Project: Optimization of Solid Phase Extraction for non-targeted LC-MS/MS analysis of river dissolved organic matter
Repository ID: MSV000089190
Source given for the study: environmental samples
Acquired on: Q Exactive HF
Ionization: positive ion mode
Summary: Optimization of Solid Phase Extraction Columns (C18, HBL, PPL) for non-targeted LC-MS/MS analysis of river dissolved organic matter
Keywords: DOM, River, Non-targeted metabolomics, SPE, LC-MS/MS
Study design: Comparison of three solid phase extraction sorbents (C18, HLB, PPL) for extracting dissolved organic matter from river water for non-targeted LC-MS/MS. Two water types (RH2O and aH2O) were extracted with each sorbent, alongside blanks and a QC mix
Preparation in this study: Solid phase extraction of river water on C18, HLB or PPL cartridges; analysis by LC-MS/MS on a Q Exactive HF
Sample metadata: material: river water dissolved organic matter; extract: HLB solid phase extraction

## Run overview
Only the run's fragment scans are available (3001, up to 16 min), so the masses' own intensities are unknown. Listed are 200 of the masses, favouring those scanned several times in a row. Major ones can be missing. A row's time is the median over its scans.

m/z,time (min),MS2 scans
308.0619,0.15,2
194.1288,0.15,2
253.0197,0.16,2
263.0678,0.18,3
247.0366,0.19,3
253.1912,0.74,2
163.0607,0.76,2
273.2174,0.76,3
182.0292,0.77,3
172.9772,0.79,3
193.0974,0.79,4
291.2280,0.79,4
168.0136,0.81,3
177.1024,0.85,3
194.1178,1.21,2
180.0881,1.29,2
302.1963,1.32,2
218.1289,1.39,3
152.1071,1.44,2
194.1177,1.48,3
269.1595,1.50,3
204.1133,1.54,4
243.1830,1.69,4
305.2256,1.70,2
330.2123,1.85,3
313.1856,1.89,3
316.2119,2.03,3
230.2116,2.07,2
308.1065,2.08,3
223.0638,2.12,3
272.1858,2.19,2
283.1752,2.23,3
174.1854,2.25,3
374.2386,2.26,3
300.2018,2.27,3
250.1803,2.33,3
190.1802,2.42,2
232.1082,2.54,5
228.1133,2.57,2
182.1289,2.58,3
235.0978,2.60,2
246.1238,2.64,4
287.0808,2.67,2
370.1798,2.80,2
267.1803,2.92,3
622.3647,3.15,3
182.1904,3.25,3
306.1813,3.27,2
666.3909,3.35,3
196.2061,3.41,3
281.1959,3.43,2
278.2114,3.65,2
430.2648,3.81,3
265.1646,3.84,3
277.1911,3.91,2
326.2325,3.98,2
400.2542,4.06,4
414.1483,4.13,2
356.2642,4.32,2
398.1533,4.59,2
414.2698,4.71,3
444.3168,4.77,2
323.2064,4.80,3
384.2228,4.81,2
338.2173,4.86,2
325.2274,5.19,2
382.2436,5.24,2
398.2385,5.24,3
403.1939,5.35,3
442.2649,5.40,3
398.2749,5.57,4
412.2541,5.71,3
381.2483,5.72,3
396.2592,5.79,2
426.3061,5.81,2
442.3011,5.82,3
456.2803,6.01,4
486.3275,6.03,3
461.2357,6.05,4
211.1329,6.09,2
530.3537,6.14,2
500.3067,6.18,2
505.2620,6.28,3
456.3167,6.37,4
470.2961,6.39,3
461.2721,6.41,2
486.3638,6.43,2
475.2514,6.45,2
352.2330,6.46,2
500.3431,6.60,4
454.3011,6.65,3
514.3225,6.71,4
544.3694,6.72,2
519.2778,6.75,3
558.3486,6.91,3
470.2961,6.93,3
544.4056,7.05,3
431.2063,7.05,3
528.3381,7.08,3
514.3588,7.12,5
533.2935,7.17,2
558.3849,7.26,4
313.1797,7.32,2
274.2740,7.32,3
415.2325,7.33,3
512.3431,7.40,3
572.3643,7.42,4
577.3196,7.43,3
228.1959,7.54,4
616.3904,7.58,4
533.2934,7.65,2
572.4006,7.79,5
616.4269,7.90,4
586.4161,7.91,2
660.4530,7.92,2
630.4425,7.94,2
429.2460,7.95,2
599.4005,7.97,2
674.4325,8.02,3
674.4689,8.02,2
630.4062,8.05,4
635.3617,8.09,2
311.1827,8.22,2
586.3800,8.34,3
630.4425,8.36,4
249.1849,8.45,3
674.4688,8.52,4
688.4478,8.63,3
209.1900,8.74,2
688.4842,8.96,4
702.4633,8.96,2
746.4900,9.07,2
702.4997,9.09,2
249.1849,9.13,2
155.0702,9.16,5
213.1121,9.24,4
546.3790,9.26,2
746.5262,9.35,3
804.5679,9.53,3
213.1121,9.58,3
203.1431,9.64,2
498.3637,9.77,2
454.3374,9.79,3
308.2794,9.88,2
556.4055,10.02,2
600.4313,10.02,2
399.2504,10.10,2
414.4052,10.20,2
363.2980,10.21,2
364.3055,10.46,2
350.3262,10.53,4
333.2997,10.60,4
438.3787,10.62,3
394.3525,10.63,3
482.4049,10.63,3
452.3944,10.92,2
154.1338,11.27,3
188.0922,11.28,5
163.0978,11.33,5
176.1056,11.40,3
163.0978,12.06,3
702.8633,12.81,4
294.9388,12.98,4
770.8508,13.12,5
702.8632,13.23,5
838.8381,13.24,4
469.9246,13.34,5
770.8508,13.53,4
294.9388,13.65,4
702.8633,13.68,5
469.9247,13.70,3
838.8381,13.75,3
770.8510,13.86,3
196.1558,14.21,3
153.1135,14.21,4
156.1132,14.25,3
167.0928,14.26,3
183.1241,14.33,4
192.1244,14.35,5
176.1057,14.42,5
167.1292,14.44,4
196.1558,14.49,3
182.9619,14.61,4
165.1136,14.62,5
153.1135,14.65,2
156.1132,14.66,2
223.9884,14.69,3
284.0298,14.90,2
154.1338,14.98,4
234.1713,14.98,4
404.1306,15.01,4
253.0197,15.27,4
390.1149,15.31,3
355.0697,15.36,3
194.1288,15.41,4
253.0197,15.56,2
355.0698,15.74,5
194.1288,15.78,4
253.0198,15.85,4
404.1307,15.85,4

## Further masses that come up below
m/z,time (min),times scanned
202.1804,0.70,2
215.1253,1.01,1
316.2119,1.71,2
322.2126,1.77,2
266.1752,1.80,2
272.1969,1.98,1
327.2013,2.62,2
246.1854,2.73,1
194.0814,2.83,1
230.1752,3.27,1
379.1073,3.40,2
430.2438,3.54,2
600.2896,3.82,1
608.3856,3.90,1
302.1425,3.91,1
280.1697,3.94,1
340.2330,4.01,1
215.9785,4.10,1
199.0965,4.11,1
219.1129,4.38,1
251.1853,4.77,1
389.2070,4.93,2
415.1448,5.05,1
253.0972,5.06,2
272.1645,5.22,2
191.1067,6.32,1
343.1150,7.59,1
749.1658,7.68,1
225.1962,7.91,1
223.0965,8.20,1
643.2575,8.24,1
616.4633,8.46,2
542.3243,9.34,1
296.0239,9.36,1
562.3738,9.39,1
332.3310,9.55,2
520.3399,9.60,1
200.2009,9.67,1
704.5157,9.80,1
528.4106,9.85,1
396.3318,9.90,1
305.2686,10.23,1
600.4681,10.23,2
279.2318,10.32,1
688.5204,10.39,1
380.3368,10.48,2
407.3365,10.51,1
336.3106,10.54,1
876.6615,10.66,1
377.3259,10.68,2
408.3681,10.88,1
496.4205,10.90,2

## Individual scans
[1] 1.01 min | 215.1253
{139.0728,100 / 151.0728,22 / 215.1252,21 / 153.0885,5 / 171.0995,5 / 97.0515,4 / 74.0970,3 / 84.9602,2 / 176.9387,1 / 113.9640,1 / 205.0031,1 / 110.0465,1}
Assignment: Tentatively 2-N,4-N-bis(methoxymethyl)-1,3,5-triazine-2,4,6-triamine, COCNc1nc(N)nc(NCOC)n1 or a related isomer (C7H14N6O2, [M+H]+).

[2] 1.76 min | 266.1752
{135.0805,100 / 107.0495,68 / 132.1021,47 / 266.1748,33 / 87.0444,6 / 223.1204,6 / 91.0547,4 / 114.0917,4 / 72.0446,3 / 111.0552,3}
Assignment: [M+H]+ of C15H23NO3, probably CCN(CCCC(=O)O)C(C)Cc1ccc(O)cc1.
Possible structures for C15H23NO3 [M+H]+ (probability): CCN(CCCC(=O)O)C(C)Cc1ccc(O)cc1, p=74%; something else, p=26%
Peak assignments: 87.0444 C4H7O2+ (piece *CCCC(=O)O); 107.0495 C7H7O+ hydroxybenzyl; 132.1021 C6H14NO2+ (piece *N(CC)CCCC(=O)O); 135.0805 C9H11O+ (piece *C(C)Cc1ccc(O)cc1); 266.1748 C15H24NO3+ (precursor)

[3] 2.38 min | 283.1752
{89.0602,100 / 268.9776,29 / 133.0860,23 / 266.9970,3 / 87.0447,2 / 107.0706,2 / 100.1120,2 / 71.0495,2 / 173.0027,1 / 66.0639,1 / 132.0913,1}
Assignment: [M+H]+ of C12H26O7, probably Hexaethylene glycol, OCCOCCOCCOCCOCCOCCO.
Possible structures for C12H26O7 [M+H]+ (probability): Hexaethylene glycol, OCCOCCOCCOCCOCCOCCO, p=87%; something else, p=13%
Peak assignments: 89.0602 C4H9O2+ (piece *CCOCCO); 133.0860 C6H13O3+ (piece *CCOCCOCCO)

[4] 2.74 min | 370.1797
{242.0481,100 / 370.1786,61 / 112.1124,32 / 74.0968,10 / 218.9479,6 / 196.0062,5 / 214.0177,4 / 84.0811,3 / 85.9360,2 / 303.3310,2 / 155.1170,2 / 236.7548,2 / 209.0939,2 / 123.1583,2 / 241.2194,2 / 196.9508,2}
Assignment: C17H27N3O4S, seen as [M+H]+. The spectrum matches Amisulpride, CCN1CCCC1CNC(=O)c1cc(S(=O)(=O)CC)c(N)cc1OC (MSI level 2).
Peak assignments: 84.0811 C5H10N+; 112.1124 C7H14N+ (piece *CC1CCCN1CC); 196.0062 C8H6NO3S+ (loss of C9H22N2O); 214.0177 C8H8NO4S+ (loss of C9H20N2); 242.0481 C10H12NO4S+ (piece *C(=O)c1cc(S(=O)(=O)CC)c(N)cc1OC); 370.1786 C17H28N3O4S+ (precursor)

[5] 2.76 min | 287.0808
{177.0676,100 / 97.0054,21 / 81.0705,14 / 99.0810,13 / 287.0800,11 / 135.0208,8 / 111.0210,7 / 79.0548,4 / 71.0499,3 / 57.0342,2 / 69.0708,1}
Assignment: [M+H]+ of C9H20O6P2, probably CCC1(COP(C)(=O)OC)COP(C)(=O)OC1.
Possible structures for C9H20O6P2 [M+H]+ (probability): CCC1(COP(C)(=O)OC)COP(C)(=O)OC1, p=78%; something else, p=22%
Peak assignments: 81.0705 C6H9+; 97.0054 CH6O3P+ (loss of C8H15O3P); 99.0810 C6H11O+ (loss of C3H10O5P2); 111.0210 C2H8O3P+ (loss of C7H13O3P); 135.0208 C4H8O3P+ (loss of C5H13O3P); 177.0676 C7H14O3P+ (piece *CC1(CC)COP(C)(=O)OC1); 287.0800 C9H21O6P2+ (precursor)

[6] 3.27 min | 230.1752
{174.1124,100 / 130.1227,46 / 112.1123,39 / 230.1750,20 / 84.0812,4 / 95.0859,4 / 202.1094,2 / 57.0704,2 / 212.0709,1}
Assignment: [M+H]+ of C12H23NO3, probably Icaridin, CCC(C)OC(=O)N1CCCCC1CCO. Likely class: Piperidines.
Possible structures for C12H23NO3 [M+H]+ (probability): Icaridin, CCC(C)OC(=O)N1CCCCC1CCO, p=81%; something else, p=19%
Peak assignments: 112.1123 C7H14N+ (loss of C5H10O3); 130.1227 C7H16NO+ (piece *N1CCCCC1CCO); 174.1124 C8H16NO3+ (piece *OC(=O)N1CCCCC1CCO); 230.1750 C12H24NO3+ (precursor)

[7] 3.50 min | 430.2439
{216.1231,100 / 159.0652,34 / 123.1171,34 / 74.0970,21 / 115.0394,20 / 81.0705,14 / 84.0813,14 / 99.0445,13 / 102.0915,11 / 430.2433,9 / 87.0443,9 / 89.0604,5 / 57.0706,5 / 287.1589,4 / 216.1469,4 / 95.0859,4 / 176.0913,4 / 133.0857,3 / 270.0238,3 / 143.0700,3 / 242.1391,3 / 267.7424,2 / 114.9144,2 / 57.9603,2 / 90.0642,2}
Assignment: Tentatively COC(=O)CCC(=O)OCCN1C(C)(C)CC(OC(=O)CCC(=O)OC)CC1(C)C or a related isomer (C21H35NO8, [M+H]+).
Peak assignments: 57.0706 C4H9+; 74.0970 C4H12N+; 81.0705 C6H9+; 84.0813 C5H10N+; 87.0443 C4H7O2+; 89.0604 C4H9O2+; 95.0859 C7H11+; 99.0445 C5H7O2+; 102.0915 C5H12NO+; 115.0394 C5H7O3+; 123.1171 C9H15+; 159.0652 C7H11O4+; 216.1231 C10H18NO4+; 430.2433 C21H36NO8+ (precursor)

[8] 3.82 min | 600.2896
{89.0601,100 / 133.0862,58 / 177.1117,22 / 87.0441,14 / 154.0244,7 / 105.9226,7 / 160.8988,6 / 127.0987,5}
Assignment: [M+NH4]+ of C22H46O15S; best candidate, uncertain: O=S(=O)(O)OCCOCCOCCOCCOCCOCCOCCOCCOCCOCCOCCO. A better scan would help confirm this.
Possible structures for C22H46O15S [M+NH4]+ (probability): O=S(=O)(O)OCCOCCOCCOCCOCCOCCOCCOCCOCCOCCOCCO, p=61%; something else, p=39%
Peak assignments: 87.0441 C4H7O2+; 89.0601 C4H9O2+; 133.0862 C6H13O3+; 177.1117 C8H17O4+

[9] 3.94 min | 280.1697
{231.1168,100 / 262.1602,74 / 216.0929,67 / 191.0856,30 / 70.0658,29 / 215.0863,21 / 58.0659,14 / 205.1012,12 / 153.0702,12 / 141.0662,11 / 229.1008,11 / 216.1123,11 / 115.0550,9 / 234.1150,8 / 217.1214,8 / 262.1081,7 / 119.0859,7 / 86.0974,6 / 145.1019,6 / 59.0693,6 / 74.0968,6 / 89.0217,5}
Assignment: [M+H]+ of C19H21NO, probably E-10-Hydroxynortriptyline, CNCCC=C1c2ccccc2CC(O)c2ccccc21. Likely class: Dibenzocycloheptenes.
Possible structures for C19H21NO [M+H]+ (probability): E-10-Hydroxynortriptyline, CNCCC=C1c2ccccc2CC(O)c2ccccc21, p=74%; something else, p=26%
Peak assignments: 58.0659 C3H8N+; 70.0658 C4H8N+; 74.0968 C4H12N+; 86.0974 C5H12N+ (loss of C14H10O); 115.0550 C9H7+ (loss of C10H15NO); 119.0859 C9H11+ (loss of C10H11NO); 145.1019 C11H13+ (loss of C8H9NO); 153.0702 C12H9+ (loss of C7H13NO); 191.0856 C15H11+ (loss of C4H11NO); 205.1012 C16H13+ (loss of C3H9NO); 216.0929 C17H12+•; 231.1168 C18H15+; 262.1602 C19H20N+ (loss of H2O)

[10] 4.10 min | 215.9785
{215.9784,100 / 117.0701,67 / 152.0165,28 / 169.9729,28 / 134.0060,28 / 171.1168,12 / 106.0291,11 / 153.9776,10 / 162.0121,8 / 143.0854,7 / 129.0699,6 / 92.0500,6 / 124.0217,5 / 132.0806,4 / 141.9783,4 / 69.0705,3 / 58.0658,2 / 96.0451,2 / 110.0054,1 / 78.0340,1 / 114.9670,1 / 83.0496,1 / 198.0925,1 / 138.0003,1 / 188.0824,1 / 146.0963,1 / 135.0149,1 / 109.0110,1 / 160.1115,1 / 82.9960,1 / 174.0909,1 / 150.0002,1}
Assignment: [M+H]+ of C7H5NO3S2; best candidate, uncertain: 2-Benzothiazolesulfonic acid, O=S(=O)(O)c1nc2ccccc2s1.
Possible structures for C7H5NO3S2 [M+H]+ (probability): 2-Benzothiazolesulfonic acid, O=S(=O)(O)c1nc2ccccc2s1, p=56%; something else, p=44%
Peak assignments: 92.0500 C6H6N+ (loss of CO3S2); 106.0291 C6H4NO+ (loss of CH2O2S2); 124.0217 C6H6NS+ (loss of CO3S); 134.0060 C7H4NS+ (loss of H2O3S); 141.9783 C5H4NS2+ (loss of C2H2O3); 152.0165 C7H6NOS+ (loss of O2S); 153.9776 C6H4NS2+ (loss of CH2O3); 169.9729 C6H4NOS2+ (loss of CH2O2); 215.9784 C7H6NO3S2+ (precursor)

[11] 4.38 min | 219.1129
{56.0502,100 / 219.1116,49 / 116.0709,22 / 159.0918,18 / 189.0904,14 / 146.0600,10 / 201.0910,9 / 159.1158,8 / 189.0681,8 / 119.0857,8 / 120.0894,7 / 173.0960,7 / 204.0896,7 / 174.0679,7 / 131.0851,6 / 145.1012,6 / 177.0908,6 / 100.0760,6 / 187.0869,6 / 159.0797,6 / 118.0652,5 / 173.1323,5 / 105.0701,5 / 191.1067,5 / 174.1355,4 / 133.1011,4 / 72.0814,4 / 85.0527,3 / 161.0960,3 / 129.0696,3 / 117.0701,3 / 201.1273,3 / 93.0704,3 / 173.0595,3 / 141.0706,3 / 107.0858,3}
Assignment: [M+H]+ of C12H14N2O2, probably 4-methoxy-1,5-dimethyl-2-phenylpyrazol-3-one, COc1c(C)n(C)n(-c2ccccc2)c1=O.
Possible structures for C12H14N2O2 [M+H]+ (probability): 4-methoxy-1,5-dimethyl-2-phenylpyrazol-3-one, COc1c(C)n(C)n(-c2ccccc2)c1=O, p=75%; something else, p=25%
Peak assignments: 56.0502 C3H6N+ (loss of C9H9NO2); 100.0760 C5H10NO+ (loss of C7H5NO); 105.0701 C8H9+ (loss of C4H6N2O2); 116.0709 C5H10NO2+ (loss of C7H5N); 118.0652 C8H8N+ (loss of C4H7NO2); 119.0857 C9H11+ (loss of C3H4N2O2); 131.0851 C10H11+ (loss of C2H4N2O2); 145.1012 C11H13+ (loss of CH2N2O2); 146.0600 C9H8NO+ (loss of C3H7NO); 159.0797 C11H11O+ (loss of CH4N2O); 159.0918 C10H11N2+ (loss of C2H4O2); 177.0908 C11H13O2+ (loss of CH2N2); 187.0869 C11H11N2O+ (loss of CH4O); 219.1116 C12H15N2O2+ (precursor)

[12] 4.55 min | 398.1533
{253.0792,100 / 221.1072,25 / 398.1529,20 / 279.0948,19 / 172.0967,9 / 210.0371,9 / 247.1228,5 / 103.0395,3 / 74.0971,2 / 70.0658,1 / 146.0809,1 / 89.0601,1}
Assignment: [M+H]+ of C21H23N3O3S, probably O=C(O)COCCN1CCN(C2=Nc3ccccc3Sc3ccccc32)CC1.
Possible structures for C21H23N3O3S [M+H]+ (probability): O=C(O)COCCN1CCN(C2=Nc3ccccc3Sc3ccccc32)CC1, p=75%; something else, p=25%
Peak assignments: 172.0967 C8H14NO3+; 210.0371 C13H8NS+ (piece *C1=Nc2ccccc2Sc2ccccc21); 221.1072 C15H13N2+ (loss of C6H11NO3S); 247.1228 C17H15N2+ (loss of C4H9NO3S); 253.0792 C15H13N2S+ (loss of C6H11NO3); 279.0948 C17H15N2S+ (loss of C4H9NO3); 398.1529 C21H24N3O3S+ (precursor)

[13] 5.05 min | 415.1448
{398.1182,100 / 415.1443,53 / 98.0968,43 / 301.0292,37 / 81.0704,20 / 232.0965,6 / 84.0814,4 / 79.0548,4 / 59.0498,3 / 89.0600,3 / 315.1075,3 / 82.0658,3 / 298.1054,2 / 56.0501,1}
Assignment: Putatively flecainide (C17H20F6N2O3, [M+H]+): O=C(NCC1CCCCN1)c1cc(OCC(F)(F)F)ccc1OCC(F)(F)F.
Peak assignments: 56.0501 C3H6N+; 81.0704 C6H9+; 82.0658 C5H8N+; 84.0814 C5H10N+ tetrahydropyridinium (piperidine type); 98.0968 C6H12N+ (piece *CC1CCCCN1); 232.0965 C8H14F4NO2+ (loss of C9H7F2NO); 298.1054 C15H15F3NO2+; 301.0292 C11H7F6O3+ (piece *C(=O)c1cc(OCC(F)(F)F)ccc1OCC(F)(F)F); 398.1182 C17H18F6NO3+ (loss of NH3); 415.1443 C17H21F6N2O3+ (precursor)

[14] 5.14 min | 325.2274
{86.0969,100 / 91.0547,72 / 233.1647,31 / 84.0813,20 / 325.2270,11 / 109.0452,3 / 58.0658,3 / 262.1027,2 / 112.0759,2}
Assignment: C21H29N2O, seen as [M]+. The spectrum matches Denatonium, CC[N+](CC)(CC(=O)Nc1c(C)cccc1C)Cc1ccccc1 (MSI level 2).
Peak assignments: 58.0658 C3H8N+; 84.0813 C5H10N+; 86.0969 C5H12N+; 91.0547 C7H7+ benzyl/tropylium; 112.0759 C6H10NO+; 233.1647 C14H21N2O+ (loss of C7H8); 325.2270 C21H29N2O+ (precursor)

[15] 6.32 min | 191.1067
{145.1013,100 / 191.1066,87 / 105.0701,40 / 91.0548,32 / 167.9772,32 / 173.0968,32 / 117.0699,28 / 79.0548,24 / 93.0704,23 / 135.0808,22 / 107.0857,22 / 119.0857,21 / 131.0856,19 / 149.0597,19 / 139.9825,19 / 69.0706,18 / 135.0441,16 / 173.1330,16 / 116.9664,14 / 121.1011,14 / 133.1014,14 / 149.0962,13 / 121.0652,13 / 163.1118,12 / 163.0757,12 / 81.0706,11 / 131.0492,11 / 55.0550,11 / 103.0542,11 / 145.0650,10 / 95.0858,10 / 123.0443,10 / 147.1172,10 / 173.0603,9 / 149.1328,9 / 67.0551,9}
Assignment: [M+H]+ of C12H14O2, probably CCC=Cc1oc(O)c2c1CCC=C2.
Possible structures for C12H14O2 [M+H]+ (probability): CCC=Cc1oc(O)c2c1CCC=C2, p=71%; something else, p=29%
Peak assignments: 55.0550 C4H7+ (piece *C=CCC); 67.0551 C5H7+ (loss of C7H8O2); 69.0706 C5H9+ (loss of C7H6O2); 79.0548 C6H7+ (loss of C6H8O2); 81.0706 C6H9+ (loss of C6H6O2); 91.0548 C7H7+ (loss of C5H8O2); 93.0704 C7H9+ (loss of C5H6O2); 95.0858 C7H11+ (loss of C5H4O2); 103.0542 C8H7+ (loss of C4H8O2); 105.0701 C8H9+ (loss of C4H6O2); 107.0857 C8H11+ (loss of C4H4O2); 117.0699 C9H9+ (loss of C3H6O2); 119.0857 C9H11+ (loss of C3H4O2); 121.0652 C8H9O+ (loss of C4H6O); 121.1011 C9H13+ (loss of C3H2O2); 123.0443 C7H7O2+ (loss of C5H8); 131.0492 C9H7O+ (loss of C3H8O); 131.0856 C10H11+ (loss of C2H4O2); 133.1014 C10H13+ (loss of C2H2O2); 135.0441 C8H7O2+ (piece *c1oc(O)c2c1CCC=C2); 135.0808 C9H11O+ (loss of C3H4O); 145.0650 C10H9O+ (loss of C2H6O); 145.1013 C11H13+ (loss of CH2O2); 147.1172 C11H15+ (loss of CO2); 149.0597 C9H9O2+ (loss of C3H6); 149.0962 C10H13O+ (loss of C2H2O); 163.0757 C10H11O2+ (loss of C2H4); 163.1118 C11H15O+ (loss of CO); 173.0968 C12H13O+ (loss of H2O); 191.1066 C12H15O2+ (precursor)

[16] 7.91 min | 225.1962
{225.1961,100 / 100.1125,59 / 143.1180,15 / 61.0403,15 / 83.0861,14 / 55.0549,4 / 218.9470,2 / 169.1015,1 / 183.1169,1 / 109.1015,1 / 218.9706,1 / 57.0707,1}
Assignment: C13H24N2O, seen as [M+H]+; assigned to Dicyclohexylurea, O=C(NC1CCCCC1)NC1CCCCC1. Likely class: Organic carbonic acids and derivatives.
Possible structures for C13H24N2O [M+H]+ (probability): Dicyclohexylurea, O=C(NC1CCCCC1)NC1CCCCC1, p=99%; something else, p=1%
Peak assignments: 55.0549 C4H7+ (loss of C9H18N2O); 83.0861 C6H11+ (piece *C1CCCCC1); 100.1125 C6H14N+ (piece *NC1CCCCC1); 143.1180 C7H15N2O+ (piece *NC(=O)NC1CCCCC1); 225.1961 C13H25N2O+ (precursor)

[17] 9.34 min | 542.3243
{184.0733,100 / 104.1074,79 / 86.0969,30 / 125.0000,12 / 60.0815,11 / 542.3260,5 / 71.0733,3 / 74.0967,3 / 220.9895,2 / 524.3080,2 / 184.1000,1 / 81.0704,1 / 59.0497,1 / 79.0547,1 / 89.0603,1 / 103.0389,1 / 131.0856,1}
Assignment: Level 3: LPC 20:5 | C28H48NO7P | [M+H]+.
Peak assignments: 60.0815 C3H10N+; 86.0969 C5H12N+; 104.1074 C5H14NO+; 125.0000 C2H6O4P+; 184.0733 C5H15NO4P+; 542.3260 C28H49NO7P+ (precursor)

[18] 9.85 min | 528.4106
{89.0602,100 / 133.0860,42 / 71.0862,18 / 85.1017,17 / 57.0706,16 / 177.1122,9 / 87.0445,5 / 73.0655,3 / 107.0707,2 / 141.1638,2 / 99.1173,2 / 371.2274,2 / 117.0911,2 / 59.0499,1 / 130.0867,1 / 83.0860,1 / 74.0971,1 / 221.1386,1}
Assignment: Likely CCCCCCCCCCOCCOCCOCCOCCOCCOCCOCCOCCO or a close isomer (C26H54O9, [M+NH4]+).
Peak assignments: 57.0706 C4H9+; 71.0862 C5H11+; 85.1017 C6H13+; 87.0445 C4H7O2+; 89.0602 C4H9O2+; 133.0860 C6H13O3+; 177.1122 C8H17O4+

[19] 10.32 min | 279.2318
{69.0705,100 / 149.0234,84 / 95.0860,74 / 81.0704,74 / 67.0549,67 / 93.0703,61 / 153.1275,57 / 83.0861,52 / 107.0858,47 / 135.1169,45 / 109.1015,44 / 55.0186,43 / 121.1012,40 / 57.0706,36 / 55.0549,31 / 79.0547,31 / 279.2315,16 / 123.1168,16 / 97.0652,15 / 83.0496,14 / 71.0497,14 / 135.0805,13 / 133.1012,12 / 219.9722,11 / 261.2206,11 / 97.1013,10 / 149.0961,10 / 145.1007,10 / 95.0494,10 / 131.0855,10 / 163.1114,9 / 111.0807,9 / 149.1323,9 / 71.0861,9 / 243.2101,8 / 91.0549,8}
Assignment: A weak lead: FA 18:2;O, C18H32O3, [M+H-H2O]+.
Peak assignments: 55.0186 C3H3O+; 55.0549 C4H7+; 57.0706 C4H9+; 67.0549 C5H7+; 69.0705 C5H9+; 71.0497 C4H7O+; 71.0861 C5H11+; 79.0547 C6H7+; 81.0704 C6H9+ (loss of C12H22O2); 83.0496 C5H7O+ (loss of C13H24O); 83.0861 C6H11+ (loss of C12H20O2); 91.0549 C7H7+ (loss of C11H24O2); 93.0703 C7H9+ (loss of C11H22O2); 95.0494 C6H7O+ (loss of C12H24O); 95.0860 C7H11+ (loss of C11H20O2); 97.0652 C6H9O+ (loss of C12H22O); 97.1013 C7H13+ (loss of C11H18O2); 107.0858 C8H11+ (loss of C10H20O2); 109.1015 C8H13+ (loss of C10H18O2); 111.0807 C7H11O+ (loss of C11H20O); 121.1012 C9H13+ (loss of C9H18O2); 123.1168 C9H15+ (loss of C9H16O2); 131.0855 C10H11+; 133.1012 C10H13+ (loss of C8H18O2); 135.0805 C9H11O+ (loss of C9H20O); 135.1169 C10H15+ (loss of C8H16O2); 145.1007 C11H13+; 149.0961 C10H13O+ (loss of C8H18O); 149.1323 C11H17+ (loss of C7H14O2); 153.1275 C10H17O+ (loss of C8H14O); 163.1114 C11H15O+ (loss of C7H16O); 243.2101 C18H27+ (loss of 2 H2O); 279.2315 C18H31O2+ (precursor)

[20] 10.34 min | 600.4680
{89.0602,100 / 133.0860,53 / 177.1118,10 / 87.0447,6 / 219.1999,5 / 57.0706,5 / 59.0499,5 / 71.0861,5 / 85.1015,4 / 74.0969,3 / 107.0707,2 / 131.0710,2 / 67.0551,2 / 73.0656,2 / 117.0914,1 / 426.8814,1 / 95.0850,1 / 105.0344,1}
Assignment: Neutral formula C30H62O10 ([M+NH4]+); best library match Polidocanol, SMILES CCCCCCCCCCCCOCCOCCOCCOCCOCCOCCOCCOCCOCCO. Chain, branch and double-bond positions are not determined.
Peak assignments: 57.0706 C4H9+; 71.0861 C5H11+; 73.0656 C4H9O+; 85.1015 C6H13+; 89.0602 C4H9O2+; 117.0914 C6H13O2+; 133.0860 C6H13O3+; 177.1118 C8H17O4+

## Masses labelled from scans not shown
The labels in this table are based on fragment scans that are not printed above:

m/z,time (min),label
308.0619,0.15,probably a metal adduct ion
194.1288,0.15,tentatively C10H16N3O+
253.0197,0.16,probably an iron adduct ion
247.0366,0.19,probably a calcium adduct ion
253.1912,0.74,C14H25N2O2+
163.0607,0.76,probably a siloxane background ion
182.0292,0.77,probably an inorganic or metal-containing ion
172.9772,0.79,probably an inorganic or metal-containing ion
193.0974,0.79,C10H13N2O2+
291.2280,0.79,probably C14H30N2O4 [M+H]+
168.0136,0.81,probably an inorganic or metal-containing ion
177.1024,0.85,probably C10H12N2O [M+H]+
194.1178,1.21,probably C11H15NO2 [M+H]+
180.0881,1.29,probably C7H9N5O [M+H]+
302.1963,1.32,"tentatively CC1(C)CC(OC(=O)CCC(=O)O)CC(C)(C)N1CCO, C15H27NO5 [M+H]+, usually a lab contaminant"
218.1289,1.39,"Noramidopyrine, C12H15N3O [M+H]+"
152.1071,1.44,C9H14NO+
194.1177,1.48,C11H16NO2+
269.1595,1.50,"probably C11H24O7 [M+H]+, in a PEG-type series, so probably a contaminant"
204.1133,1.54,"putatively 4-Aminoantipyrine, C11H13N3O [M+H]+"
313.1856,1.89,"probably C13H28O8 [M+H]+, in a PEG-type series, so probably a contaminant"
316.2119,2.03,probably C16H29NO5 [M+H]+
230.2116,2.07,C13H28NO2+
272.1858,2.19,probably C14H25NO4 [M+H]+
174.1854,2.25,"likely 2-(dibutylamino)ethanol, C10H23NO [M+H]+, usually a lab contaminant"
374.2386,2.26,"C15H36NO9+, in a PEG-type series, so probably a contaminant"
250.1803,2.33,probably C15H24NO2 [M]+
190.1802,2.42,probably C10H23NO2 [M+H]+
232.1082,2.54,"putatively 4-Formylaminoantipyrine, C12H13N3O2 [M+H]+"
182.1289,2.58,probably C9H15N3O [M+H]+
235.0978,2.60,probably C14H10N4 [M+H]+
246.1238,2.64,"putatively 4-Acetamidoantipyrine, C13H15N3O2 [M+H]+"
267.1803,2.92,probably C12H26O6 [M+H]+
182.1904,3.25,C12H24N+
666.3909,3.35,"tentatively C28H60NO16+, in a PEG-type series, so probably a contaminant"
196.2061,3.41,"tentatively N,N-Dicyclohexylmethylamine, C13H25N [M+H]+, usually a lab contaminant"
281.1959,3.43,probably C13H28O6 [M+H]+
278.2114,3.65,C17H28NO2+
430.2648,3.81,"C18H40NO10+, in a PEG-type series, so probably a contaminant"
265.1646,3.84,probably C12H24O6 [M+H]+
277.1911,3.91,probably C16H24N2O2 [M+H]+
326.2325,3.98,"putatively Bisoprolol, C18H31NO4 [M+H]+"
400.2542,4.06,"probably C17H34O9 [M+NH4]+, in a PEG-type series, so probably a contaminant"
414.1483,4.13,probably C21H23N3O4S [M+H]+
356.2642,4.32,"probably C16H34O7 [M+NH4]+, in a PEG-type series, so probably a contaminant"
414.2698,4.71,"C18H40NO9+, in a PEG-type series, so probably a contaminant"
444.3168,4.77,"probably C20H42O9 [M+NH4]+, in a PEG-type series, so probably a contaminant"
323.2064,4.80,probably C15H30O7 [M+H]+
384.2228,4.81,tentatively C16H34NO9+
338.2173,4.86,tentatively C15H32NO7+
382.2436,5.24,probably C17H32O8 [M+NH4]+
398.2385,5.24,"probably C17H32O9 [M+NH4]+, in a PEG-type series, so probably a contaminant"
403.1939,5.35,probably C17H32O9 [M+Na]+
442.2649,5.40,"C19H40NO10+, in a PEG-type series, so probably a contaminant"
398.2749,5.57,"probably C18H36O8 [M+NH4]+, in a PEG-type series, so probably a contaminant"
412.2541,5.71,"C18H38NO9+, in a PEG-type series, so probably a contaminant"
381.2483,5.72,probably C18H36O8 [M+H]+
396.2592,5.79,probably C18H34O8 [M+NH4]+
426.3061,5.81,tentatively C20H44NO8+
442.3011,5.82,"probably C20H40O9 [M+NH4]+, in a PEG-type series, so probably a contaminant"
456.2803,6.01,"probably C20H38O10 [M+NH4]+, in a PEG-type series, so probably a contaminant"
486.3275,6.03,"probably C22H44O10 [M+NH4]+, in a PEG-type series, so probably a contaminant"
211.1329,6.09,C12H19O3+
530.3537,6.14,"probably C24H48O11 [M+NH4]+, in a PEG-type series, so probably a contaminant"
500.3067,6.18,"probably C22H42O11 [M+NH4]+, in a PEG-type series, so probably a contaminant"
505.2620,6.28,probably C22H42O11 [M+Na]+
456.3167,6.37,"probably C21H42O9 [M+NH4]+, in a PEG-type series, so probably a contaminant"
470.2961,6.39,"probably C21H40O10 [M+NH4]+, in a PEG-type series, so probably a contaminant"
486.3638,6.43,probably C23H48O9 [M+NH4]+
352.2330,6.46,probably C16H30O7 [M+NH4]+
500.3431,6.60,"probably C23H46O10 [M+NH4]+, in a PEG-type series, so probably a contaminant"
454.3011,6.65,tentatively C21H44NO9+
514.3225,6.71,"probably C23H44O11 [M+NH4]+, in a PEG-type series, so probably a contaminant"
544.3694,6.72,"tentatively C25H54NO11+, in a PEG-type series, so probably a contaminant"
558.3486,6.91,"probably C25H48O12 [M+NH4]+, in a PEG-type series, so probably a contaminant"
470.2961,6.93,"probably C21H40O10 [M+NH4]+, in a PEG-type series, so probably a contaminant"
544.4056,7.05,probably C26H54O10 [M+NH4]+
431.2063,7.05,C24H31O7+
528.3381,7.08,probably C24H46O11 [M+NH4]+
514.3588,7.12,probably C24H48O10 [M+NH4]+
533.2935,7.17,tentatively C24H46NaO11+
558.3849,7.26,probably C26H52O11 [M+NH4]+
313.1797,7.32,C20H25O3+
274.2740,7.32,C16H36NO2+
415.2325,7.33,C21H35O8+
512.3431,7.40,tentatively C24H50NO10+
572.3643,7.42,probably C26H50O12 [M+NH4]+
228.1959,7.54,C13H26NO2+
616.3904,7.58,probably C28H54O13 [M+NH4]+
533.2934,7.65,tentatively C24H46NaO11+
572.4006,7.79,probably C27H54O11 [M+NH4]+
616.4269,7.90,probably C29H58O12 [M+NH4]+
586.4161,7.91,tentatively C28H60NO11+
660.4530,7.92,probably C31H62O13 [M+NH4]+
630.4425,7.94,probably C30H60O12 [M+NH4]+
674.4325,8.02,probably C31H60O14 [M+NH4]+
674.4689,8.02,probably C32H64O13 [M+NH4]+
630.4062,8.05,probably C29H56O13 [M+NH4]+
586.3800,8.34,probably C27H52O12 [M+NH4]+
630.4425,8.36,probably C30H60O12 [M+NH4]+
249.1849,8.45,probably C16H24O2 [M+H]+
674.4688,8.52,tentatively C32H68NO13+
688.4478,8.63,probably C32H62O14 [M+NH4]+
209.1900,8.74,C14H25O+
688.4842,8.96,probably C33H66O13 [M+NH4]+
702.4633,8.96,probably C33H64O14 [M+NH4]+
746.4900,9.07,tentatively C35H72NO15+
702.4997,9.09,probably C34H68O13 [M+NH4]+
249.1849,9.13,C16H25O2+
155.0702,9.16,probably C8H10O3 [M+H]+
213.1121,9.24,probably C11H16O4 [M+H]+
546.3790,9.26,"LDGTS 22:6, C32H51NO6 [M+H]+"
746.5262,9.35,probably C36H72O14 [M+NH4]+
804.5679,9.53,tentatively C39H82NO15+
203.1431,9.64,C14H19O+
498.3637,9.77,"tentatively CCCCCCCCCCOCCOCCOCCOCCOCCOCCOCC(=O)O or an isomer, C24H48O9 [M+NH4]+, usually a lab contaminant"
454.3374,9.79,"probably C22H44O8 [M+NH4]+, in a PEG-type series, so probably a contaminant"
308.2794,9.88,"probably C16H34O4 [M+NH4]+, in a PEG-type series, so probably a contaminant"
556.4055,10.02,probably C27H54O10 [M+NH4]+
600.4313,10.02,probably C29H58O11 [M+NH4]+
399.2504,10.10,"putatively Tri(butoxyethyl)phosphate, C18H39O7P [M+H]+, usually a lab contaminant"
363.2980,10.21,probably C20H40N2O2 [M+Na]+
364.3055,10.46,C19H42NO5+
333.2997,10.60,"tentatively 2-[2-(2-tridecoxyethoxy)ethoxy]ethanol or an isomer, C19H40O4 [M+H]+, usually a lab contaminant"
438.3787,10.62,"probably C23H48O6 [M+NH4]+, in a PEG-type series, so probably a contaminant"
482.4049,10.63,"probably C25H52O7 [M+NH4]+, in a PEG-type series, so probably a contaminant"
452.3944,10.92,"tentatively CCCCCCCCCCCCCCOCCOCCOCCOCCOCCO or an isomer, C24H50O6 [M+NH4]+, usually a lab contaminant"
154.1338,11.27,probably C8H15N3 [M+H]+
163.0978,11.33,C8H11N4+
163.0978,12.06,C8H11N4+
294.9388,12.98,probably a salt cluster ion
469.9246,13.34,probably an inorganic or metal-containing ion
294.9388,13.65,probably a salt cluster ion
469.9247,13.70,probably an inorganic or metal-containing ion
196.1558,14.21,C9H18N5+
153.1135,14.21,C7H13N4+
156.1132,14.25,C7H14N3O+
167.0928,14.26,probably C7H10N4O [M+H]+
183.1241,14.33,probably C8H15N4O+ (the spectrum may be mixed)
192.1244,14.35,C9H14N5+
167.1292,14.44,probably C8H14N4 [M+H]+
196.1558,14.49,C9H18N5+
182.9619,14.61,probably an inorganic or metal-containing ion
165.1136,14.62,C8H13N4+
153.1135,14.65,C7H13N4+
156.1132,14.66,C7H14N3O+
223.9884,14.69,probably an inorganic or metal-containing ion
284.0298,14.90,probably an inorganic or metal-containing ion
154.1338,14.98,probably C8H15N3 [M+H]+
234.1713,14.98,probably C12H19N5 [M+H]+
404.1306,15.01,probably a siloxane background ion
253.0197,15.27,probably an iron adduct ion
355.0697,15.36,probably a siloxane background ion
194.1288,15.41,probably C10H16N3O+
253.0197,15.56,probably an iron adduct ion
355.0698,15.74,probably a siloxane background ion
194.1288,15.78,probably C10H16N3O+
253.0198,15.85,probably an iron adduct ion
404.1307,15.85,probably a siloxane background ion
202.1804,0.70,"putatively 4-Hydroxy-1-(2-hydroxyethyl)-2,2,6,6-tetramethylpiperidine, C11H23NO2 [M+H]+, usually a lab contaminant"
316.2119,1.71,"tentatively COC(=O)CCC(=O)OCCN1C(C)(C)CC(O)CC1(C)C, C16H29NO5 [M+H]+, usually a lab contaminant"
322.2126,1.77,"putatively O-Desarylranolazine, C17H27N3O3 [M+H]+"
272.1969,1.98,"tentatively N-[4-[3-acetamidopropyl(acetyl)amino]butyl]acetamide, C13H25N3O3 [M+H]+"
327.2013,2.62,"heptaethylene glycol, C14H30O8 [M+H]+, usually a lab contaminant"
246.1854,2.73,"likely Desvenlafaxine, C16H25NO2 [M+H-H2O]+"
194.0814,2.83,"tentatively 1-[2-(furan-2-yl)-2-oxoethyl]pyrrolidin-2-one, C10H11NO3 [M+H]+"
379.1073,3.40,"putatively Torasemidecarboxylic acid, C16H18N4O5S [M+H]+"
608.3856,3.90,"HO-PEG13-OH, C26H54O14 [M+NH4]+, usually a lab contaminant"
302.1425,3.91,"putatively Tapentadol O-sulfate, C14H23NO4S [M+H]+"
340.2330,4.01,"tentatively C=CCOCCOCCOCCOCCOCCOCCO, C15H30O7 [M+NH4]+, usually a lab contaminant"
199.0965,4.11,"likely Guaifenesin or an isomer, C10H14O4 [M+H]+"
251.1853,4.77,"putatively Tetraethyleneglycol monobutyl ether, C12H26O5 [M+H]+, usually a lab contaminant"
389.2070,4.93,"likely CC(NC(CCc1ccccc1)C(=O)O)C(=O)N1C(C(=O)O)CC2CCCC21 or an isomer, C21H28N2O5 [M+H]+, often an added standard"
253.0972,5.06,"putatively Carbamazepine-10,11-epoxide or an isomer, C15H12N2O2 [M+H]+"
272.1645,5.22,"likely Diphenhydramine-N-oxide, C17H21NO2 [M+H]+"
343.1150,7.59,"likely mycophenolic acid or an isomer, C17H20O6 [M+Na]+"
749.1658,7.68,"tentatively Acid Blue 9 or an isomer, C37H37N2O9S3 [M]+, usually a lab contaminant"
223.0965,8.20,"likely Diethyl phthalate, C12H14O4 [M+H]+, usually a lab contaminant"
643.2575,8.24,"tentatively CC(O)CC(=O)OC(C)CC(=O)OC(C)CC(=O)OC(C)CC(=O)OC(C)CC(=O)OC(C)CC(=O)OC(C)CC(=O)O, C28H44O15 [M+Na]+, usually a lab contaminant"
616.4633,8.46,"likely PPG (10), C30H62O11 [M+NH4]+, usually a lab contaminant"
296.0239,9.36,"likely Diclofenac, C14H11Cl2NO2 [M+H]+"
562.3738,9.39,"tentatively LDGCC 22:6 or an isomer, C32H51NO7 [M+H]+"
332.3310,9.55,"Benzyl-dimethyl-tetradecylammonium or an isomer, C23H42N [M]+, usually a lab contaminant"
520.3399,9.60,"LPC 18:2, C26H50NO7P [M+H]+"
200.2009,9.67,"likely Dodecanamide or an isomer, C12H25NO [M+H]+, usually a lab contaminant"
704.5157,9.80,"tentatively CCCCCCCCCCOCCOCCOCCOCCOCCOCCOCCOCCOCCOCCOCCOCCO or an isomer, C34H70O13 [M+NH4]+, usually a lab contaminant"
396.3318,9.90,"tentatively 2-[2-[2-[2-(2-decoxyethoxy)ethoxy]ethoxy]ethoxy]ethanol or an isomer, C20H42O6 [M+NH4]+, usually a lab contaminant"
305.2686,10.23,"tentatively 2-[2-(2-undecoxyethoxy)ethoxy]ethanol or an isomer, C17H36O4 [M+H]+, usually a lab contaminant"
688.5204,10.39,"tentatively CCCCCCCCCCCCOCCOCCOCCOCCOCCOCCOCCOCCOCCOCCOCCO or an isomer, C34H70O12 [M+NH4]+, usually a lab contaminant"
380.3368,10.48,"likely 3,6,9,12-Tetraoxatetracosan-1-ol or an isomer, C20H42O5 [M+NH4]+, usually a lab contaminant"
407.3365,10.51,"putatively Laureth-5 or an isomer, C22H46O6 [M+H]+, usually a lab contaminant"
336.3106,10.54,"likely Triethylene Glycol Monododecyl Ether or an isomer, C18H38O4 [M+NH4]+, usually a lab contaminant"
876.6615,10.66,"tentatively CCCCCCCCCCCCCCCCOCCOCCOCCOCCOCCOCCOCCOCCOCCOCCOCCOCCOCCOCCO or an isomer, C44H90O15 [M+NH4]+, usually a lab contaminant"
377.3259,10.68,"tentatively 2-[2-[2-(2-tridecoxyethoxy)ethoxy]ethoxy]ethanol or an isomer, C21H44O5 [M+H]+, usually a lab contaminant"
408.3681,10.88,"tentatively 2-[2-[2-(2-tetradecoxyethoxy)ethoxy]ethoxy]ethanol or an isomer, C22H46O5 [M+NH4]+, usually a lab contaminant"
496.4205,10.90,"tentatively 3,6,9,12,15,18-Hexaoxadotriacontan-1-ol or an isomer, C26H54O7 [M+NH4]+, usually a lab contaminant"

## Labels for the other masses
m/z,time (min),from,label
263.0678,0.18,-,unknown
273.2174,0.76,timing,probably [M+H-H2O]+ of the molecule that gives 291.2280 (C14H30N2O4)
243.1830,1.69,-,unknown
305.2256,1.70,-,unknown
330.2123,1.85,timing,"probably [M+NH4]+ of the molecule that gives 313.1856 (C13H28O8), in a PEG-type series, so probably a contaminant"
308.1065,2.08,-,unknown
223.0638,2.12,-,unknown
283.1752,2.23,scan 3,"likely Hexaethylene glycol, C12H26O7 [M+H]+, usually a lab contaminant"
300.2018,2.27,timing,"probably [M+NH4]+ of the molecule that gives 283.1752 (likely Hexaethylene glycol), usually a lab contaminant"
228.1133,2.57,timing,probably [M+H-H2O]+ of the molecule that gives 246.1238 (putatively 4-Acetamidoantipyrine)
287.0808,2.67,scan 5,"likely CCC1(COP(C)(=O)OC)COP(C)(=O)OC1, C9H20O6P2 [M+H]+, usually a lab contaminant"
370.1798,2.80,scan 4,"putatively Amisulpride, C17H27N3O4S [M+H]+"
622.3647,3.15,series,"likely an ethoxylated polymer, in a series 44.026 Da apart in neutral mass"
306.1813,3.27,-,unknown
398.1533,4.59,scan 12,"likely O=C(O)COCCN1CCN(C2=Nc3ccccc3Sc3ccccc32)CC1, C21H23N3O3S [M+H]+"
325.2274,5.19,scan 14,"putatively Denatonium, C21H29N2O [M]+, usually a lab contaminant"
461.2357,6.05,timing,"probably [M+Na]+ of the molecule that gives 456.2803 (C20H38O10), in a PEG-type series, so probably a contaminant"
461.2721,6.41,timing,"probably [M+Na]+ of the molecule that gives 456.3167 (C21H42O9), in a PEG-type series, so probably a contaminant"
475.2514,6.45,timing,"probably [M+Na]+ of the molecule that gives 470.2961 (C21H40O10), in a PEG-type series, so probably a contaminant"
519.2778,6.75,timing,"probably [M+Na]+ of the molecule that gives 514.3225 (C23H44O11), in a PEG-type series, so probably a contaminant"
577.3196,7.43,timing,probably [M+Na]+ of the molecule that gives 572.3643 (C26H50O12)
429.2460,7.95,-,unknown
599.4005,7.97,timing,probably [M+H]+ of the molecule that gives 616.4269 (C29H58O12)
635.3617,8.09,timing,probably [M+Na]+ of the molecule that gives 630.4062 (C29H56O13)
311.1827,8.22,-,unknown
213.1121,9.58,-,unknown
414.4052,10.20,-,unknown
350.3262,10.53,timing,"probably [M+NH4]+ of the molecule that gives 333.2997 (tentatively 2-[2-(2-tridecoxyethoxy)ethoxy]ethanol or an isomer), usually a lab contaminant"
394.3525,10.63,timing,"probably [M+NH4]+ of the molecule that gives 377.3259 (C21H44O5), usually a lab contaminant"
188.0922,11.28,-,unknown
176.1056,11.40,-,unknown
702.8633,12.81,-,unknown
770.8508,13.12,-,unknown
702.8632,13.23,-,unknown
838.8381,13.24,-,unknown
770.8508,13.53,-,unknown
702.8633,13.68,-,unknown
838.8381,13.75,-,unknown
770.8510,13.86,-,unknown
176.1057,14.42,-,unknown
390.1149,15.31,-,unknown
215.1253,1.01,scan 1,"tentatively 2-N,4-N-bis(methoxymethyl)-1,3,5-triazine-2,4,6-triamine or an isomer, C7H14N6O2 [M+H]+, usually a lab contaminant"
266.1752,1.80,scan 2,"likely CCN(CCCC(=O)O)C(C)Cc1ccc(O)cc1, C15H23NO3 [M+H]+"
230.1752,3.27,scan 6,"likely Icaridin, C12H23NO3 [M+H]+"
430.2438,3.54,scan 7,"tentatively COC(=O)CCC(=O)OCCN1C(C)(C)CC(OC(=O)CCC(=O)OC)CC1(C)C or an isomer, C21H35NO8 [M+H]+, usually a lab contaminant"
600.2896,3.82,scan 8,"tentatively O=S(=O)(O)OCCOCCOCCOCCOCCOCCOCCOCCOCCOCCOCCO, C22H46O15S [M+NH4]+, usually a lab contaminant"
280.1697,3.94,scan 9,"likely E-10-Hydroxynortriptyline, C19H21NO [M+H]+"
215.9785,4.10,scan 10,"tentatively 2-Benzothiazolesulfonic acid, C7H5NO3S2 [M+H]+, usually a lab contaminant"
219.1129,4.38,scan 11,"likely 4-methoxy-1,5-dimethyl-2-phenylpyrazol-3-one, C12H14N2O2 [M+H]+"
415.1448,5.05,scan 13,"putatively flecainide, C17H20F6N2O3 [M+H]+"
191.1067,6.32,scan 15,"likely CCC=Cc1oc(O)c2c1CCC=C2, C12H14O2 [M+H]+"
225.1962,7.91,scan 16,"Dicyclohexylurea, C13H24N2O [M+H]+, usually a lab contaminant"
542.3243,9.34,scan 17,"LPC 20:5, C28H48NO7P [M+H]+"
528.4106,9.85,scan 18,"likely CCCCCCCCCCOCCOCCOCCOCCOCCOCCOCCOCCO or an isomer, C26H54O9 [M+NH4]+, usually a lab contaminant"
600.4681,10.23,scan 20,"putatively Polidocanol or an isomer, C30H62O10 [M+NH4]+, usually a lab contaminant"
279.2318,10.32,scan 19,"tentatively FA 18:2;O, C18H32O3 [M+H-H2O]+"

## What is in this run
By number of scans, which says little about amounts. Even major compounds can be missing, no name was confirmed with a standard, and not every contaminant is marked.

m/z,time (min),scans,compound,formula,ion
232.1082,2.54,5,putatively 4-Formylaminoantipyrine,C12H13N3O2,[M+H]+
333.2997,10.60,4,"tentatively 2-[2-(2-tridecoxyethoxy)ethoxy]ethanol or an isomer, usually a lab contaminant",C19H40O4,[M+H]+
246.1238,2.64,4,putatively 4-Acetamidoantipyrine,C13H15N3O2,[M+H]+
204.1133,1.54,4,putatively 4-Aminoantipyrine,C11H13N3O,[M+H]+
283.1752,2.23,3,"likely Hexaethylene glycol, usually a lab contaminant",C12H26O7,[M+H]+
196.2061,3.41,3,"tentatively N,N-Dicyclohexylmethylamine, usually a lab contaminant",C13H25N,[M+H]+
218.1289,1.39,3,Noramidopyrine,C12H15N3O,[M+H]+
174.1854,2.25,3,"likely 2-(dibutylamino)ethanol, usually a lab contaminant",C10H23NO,[M+H]+
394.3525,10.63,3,"tentatively 2-[2-[2-(2-tridecoxyethoxy)ethoxy]ethoxy]ethanol or an isomer, usually a lab contaminant",C21H44O5,probably [M+NH4]+
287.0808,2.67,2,"likely CCC1(COP(C)(=O)OC)COP(C)(=O)OC1, usually a lab contaminant",C9H20O6P2,[M+H]+
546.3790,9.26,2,LDGTS 22:6,C32H51NO6,[M+H]+
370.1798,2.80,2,putatively Amisulpride,C17H27N3O4S,[M+H]+
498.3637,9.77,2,"tentatively CCCCCCCCCCOCCOCCOCCOCCOCCOCCOCC(=O)O or an isomer, usually a lab contaminant",C24H48O9,[M+NH4]+
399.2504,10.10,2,"putatively Tri(butoxyethyl)phosphate, usually a lab contaminant",C18H39O7P,[M+H]+
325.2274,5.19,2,"putatively Denatonium, usually a lab contaminant",C21H29N2O,[M]+
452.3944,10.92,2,"tentatively CCCCCCCCCCCCCCOCCOCCOCCOCCOCCO or an isomer, usually a lab contaminant",C24H50O6,[M+NH4]+
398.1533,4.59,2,likely O=C(O)COCCN1CCN(C2=Nc3ccccc3Sc3ccccc32)CC1,C21H23N3O3S,[M+H]+
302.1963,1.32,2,"tentatively CC1(C)CC(OC(=O)CCC(=O)O)CC(C)(C)N1CCO, usually a lab contaminant",C15H27NO5,[M+H]+
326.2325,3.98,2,putatively Bisoprolol,C18H31NO4,[M+H]+
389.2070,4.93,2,"likely CC(NC(CCc1ccccc1)C(=O)O)C(=O)N1C(C(=O)O)CC2CCCC21 or an isomer, often an added standard",C21H28N2O5,[M+H]+
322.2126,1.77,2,putatively O-Desarylranolazine,C17H27N3O3,[M+H]+
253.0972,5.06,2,"putatively Carbamazepine-10,11-epoxide or an isomer",C15H12N2O2,[M+H]+
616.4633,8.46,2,"likely PPG (10), usually a lab contaminant",C30H62O11,[M+NH4]+
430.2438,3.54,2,"tentatively COC(=O)CCC(=O)OCCN1C(C)(C)CC(OC(=O)CCC(=O)OC)CC1(C)C or an isomer, usually a lab contaminant",C21H35NO8,[M+H]+
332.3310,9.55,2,"Benzyl-dimethyl-tetradecylammonium or an isomer, usually a lab contaminant",C23H42N,[M]+
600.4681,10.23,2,"putatively Polidocanol or an isomer, usually a lab contaminant",C30H62O10,[M+NH4]+
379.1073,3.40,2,putatively Torasemidecarboxylic acid,C16H18N4O5S,[M+H]+
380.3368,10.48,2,"likely 3,6,9,12-Tetraoxatetracosan-1-ol or an isomer, usually a lab contaminant",C20H42O5,[M+NH4]+
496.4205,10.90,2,"tentatively 3,6,9,12,15,18-Hexaoxadotriacontan-1-ol or an isomer, usually a lab contaminant",C26H54O7,[M+NH4]+
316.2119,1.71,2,"tentatively COC(=O)CCC(=O)OCCN1C(C)(C)CC(O)CC1(C)C, usually a lab contaminant",C16H29NO5,[M+H]+
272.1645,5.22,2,likely Diphenhydramine-N-oxide,C17H21NO2,[M+H]+
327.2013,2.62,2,"heptaethylene glycol, usually a lab contaminant",C14H30O8,[M+H]+
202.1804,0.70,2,"putatively 4-Hydroxy-1-(2-hydroxyethyl)-2,2,6,6-tetramethylpiperidine, usually a lab contaminant",C11H23NO2,[M+H]+
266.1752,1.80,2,likely CCN(CCCC(=O)O)C(C)Cc1ccc(O)cc1,C15H23NO3,[M+H]+
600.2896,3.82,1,"tentatively O=S(=O)(O)OCCOCCOCCOCCOCCOCCOCCOCCOCCOCCOCCO, usually a lab contaminant",C22H46O15S,[M+NH4]+
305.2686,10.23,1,"tentatively 2-[2-(2-undecoxyethoxy)ethoxy]ethanol or an isomer, usually a lab contaminant",C17H36O4,[M+H]+
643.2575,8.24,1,"tentatively CC(O)CC(=O)OC(C)CC(=O)OC(C)CC(=O)OC(C)CC(=O)OC(C)CC(=O)OC(C)CC(=O)OC(C)CC(=O)O, usually a lab contaminant",C28H44O15,[M+Na]+
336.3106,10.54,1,"likely Triethylene Glycol Monododecyl Ether or an isomer, usually a lab contaminant",C18H38O4,[M+NH4]+
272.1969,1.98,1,tentatively N-[4-[3-acetamidopropyl(acetyl)amino]butyl]acetamide,C13H25N3O3,[M+H]+
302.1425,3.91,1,putatively Tapentadol O-sulfate,C14H23NO4S,[M+H]+
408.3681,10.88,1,"tentatively 2-[2-[2-(2-tetradecoxyethoxy)ethoxy]ethoxy]ethanol or an isomer, usually a lab contaminant",C22H46O5,[M+NH4]+
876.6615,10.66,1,"tentatively CCCCCCCCCCCCCCCCOCCOCCOCCOCCOCCOCCOCCOCCOCCOCCOCCOCCOCCOCCO or an isomer, usually a lab contaminant",C44H90O15,[M+NH4]+
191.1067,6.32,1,likely CCC=Cc1oc(O)c2c1CCC=C2,C12H14O2,[M+H]+
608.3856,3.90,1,"HO-PEG13-OH, usually a lab contaminant",C26H54O14,[M+NH4]+
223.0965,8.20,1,"likely Diethyl phthalate, usually a lab contaminant",C12H14O4,[M+H]+
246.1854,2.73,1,likely Desvenlafaxine,C16H25NO2,[M+H-H2O]+
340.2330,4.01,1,"tentatively C=CCOCCOCCOCCOCCOCCOCCO, usually a lab contaminant",C15H30O7,[M+NH4]+
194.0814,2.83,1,tentatively 1-[2-(furan-2-yl)-2-oxoethyl]pyrrolidin-2-one,C10H11NO3,[M+H]+
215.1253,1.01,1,"tentatively 2-N,4-N-bis(methoxymethyl)-1,3,5-triazine-2,4,6-triamine or an isomer, usually a lab contaminant",C7H14N6O2,[M+H]+
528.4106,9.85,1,"likely CCCCCCCCCCOCCOCCOCCOCCOCCOCCOCCOCCO or an isomer, usually a lab contaminant",C26H54O9,[M+NH4]+
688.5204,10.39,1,"tentatively CCCCCCCCCCCCOCCOCCOCCOCCOCCOCCOCCOCCOCCOCCOCCO or an isomer, usually a lab contaminant",C34H70O12,[M+NH4]+
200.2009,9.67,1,"likely Dodecanamide or an isomer, usually a lab contaminant",C12H25NO,[M+H]+
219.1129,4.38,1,"likely 4-methoxy-1,5-dimethyl-2-phenylpyrazol-3-one",C12H14N2O2,[M+H]+
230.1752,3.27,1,likely Icaridin,C12H23NO3,[M+H]+
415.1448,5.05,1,putatively flecainide,C17H20F6N2O3,[M+H]+
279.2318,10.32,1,tentatively FA 18:2;O,C18H32O3,[M+H-H2O]+
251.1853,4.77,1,"putatively Tetraethyleneglycol monobutyl ether, usually a lab contaminant",C12H26O5,[M+H]+
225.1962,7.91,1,"Dicyclohexylurea, usually a lab contaminant",C13H24N2O,[M+H]+
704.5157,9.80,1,"tentatively CCCCCCCCCCOCCOCCOCCOCCOCCOCCOCCOCCOCCOCCOCCOCCO or an isomer, usually a lab contaminant",C34H70O13,[M+NH4]+
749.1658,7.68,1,"tentatively Acid Blue 9 or an isomer, usually a lab contaminant",C37H37N2O9S3,[M]+
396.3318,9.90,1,"tentatively 2-[2-[2-[2-(2-decoxyethoxy)ethoxy]ethoxy]ethoxy]ethanol or an isomer, usually a lab contaminant",C20H42O6,[M+NH4]+
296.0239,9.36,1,likely Diclofenac,C14H11Cl2NO2,[M+H]+
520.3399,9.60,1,LPC 18:2,C26H50NO7P,[M+H]+
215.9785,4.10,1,"tentatively 2-Benzothiazolesulfonic acid, usually a lab contaminant",C7H5NO3S2,[M+H]+
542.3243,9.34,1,LPC 20:5,C28H48NO7P,[M+H]+
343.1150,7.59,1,likely mycophenolic acid or an isomer,C17H20O6,[M+Na]+
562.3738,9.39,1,tentatively LDGCC 22:6 or an isomer,C32H51NO7,[M+H]+
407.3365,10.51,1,"putatively Laureth-5 or an isomer, usually a lab contaminant",C22H46O6,[M+H]+
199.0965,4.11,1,likely Guaifenesin or an isomer,C10H14O4,[M+H]+
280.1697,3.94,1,likely E-10-Hydroxynortriptyline,C19H21NO,[M+H]+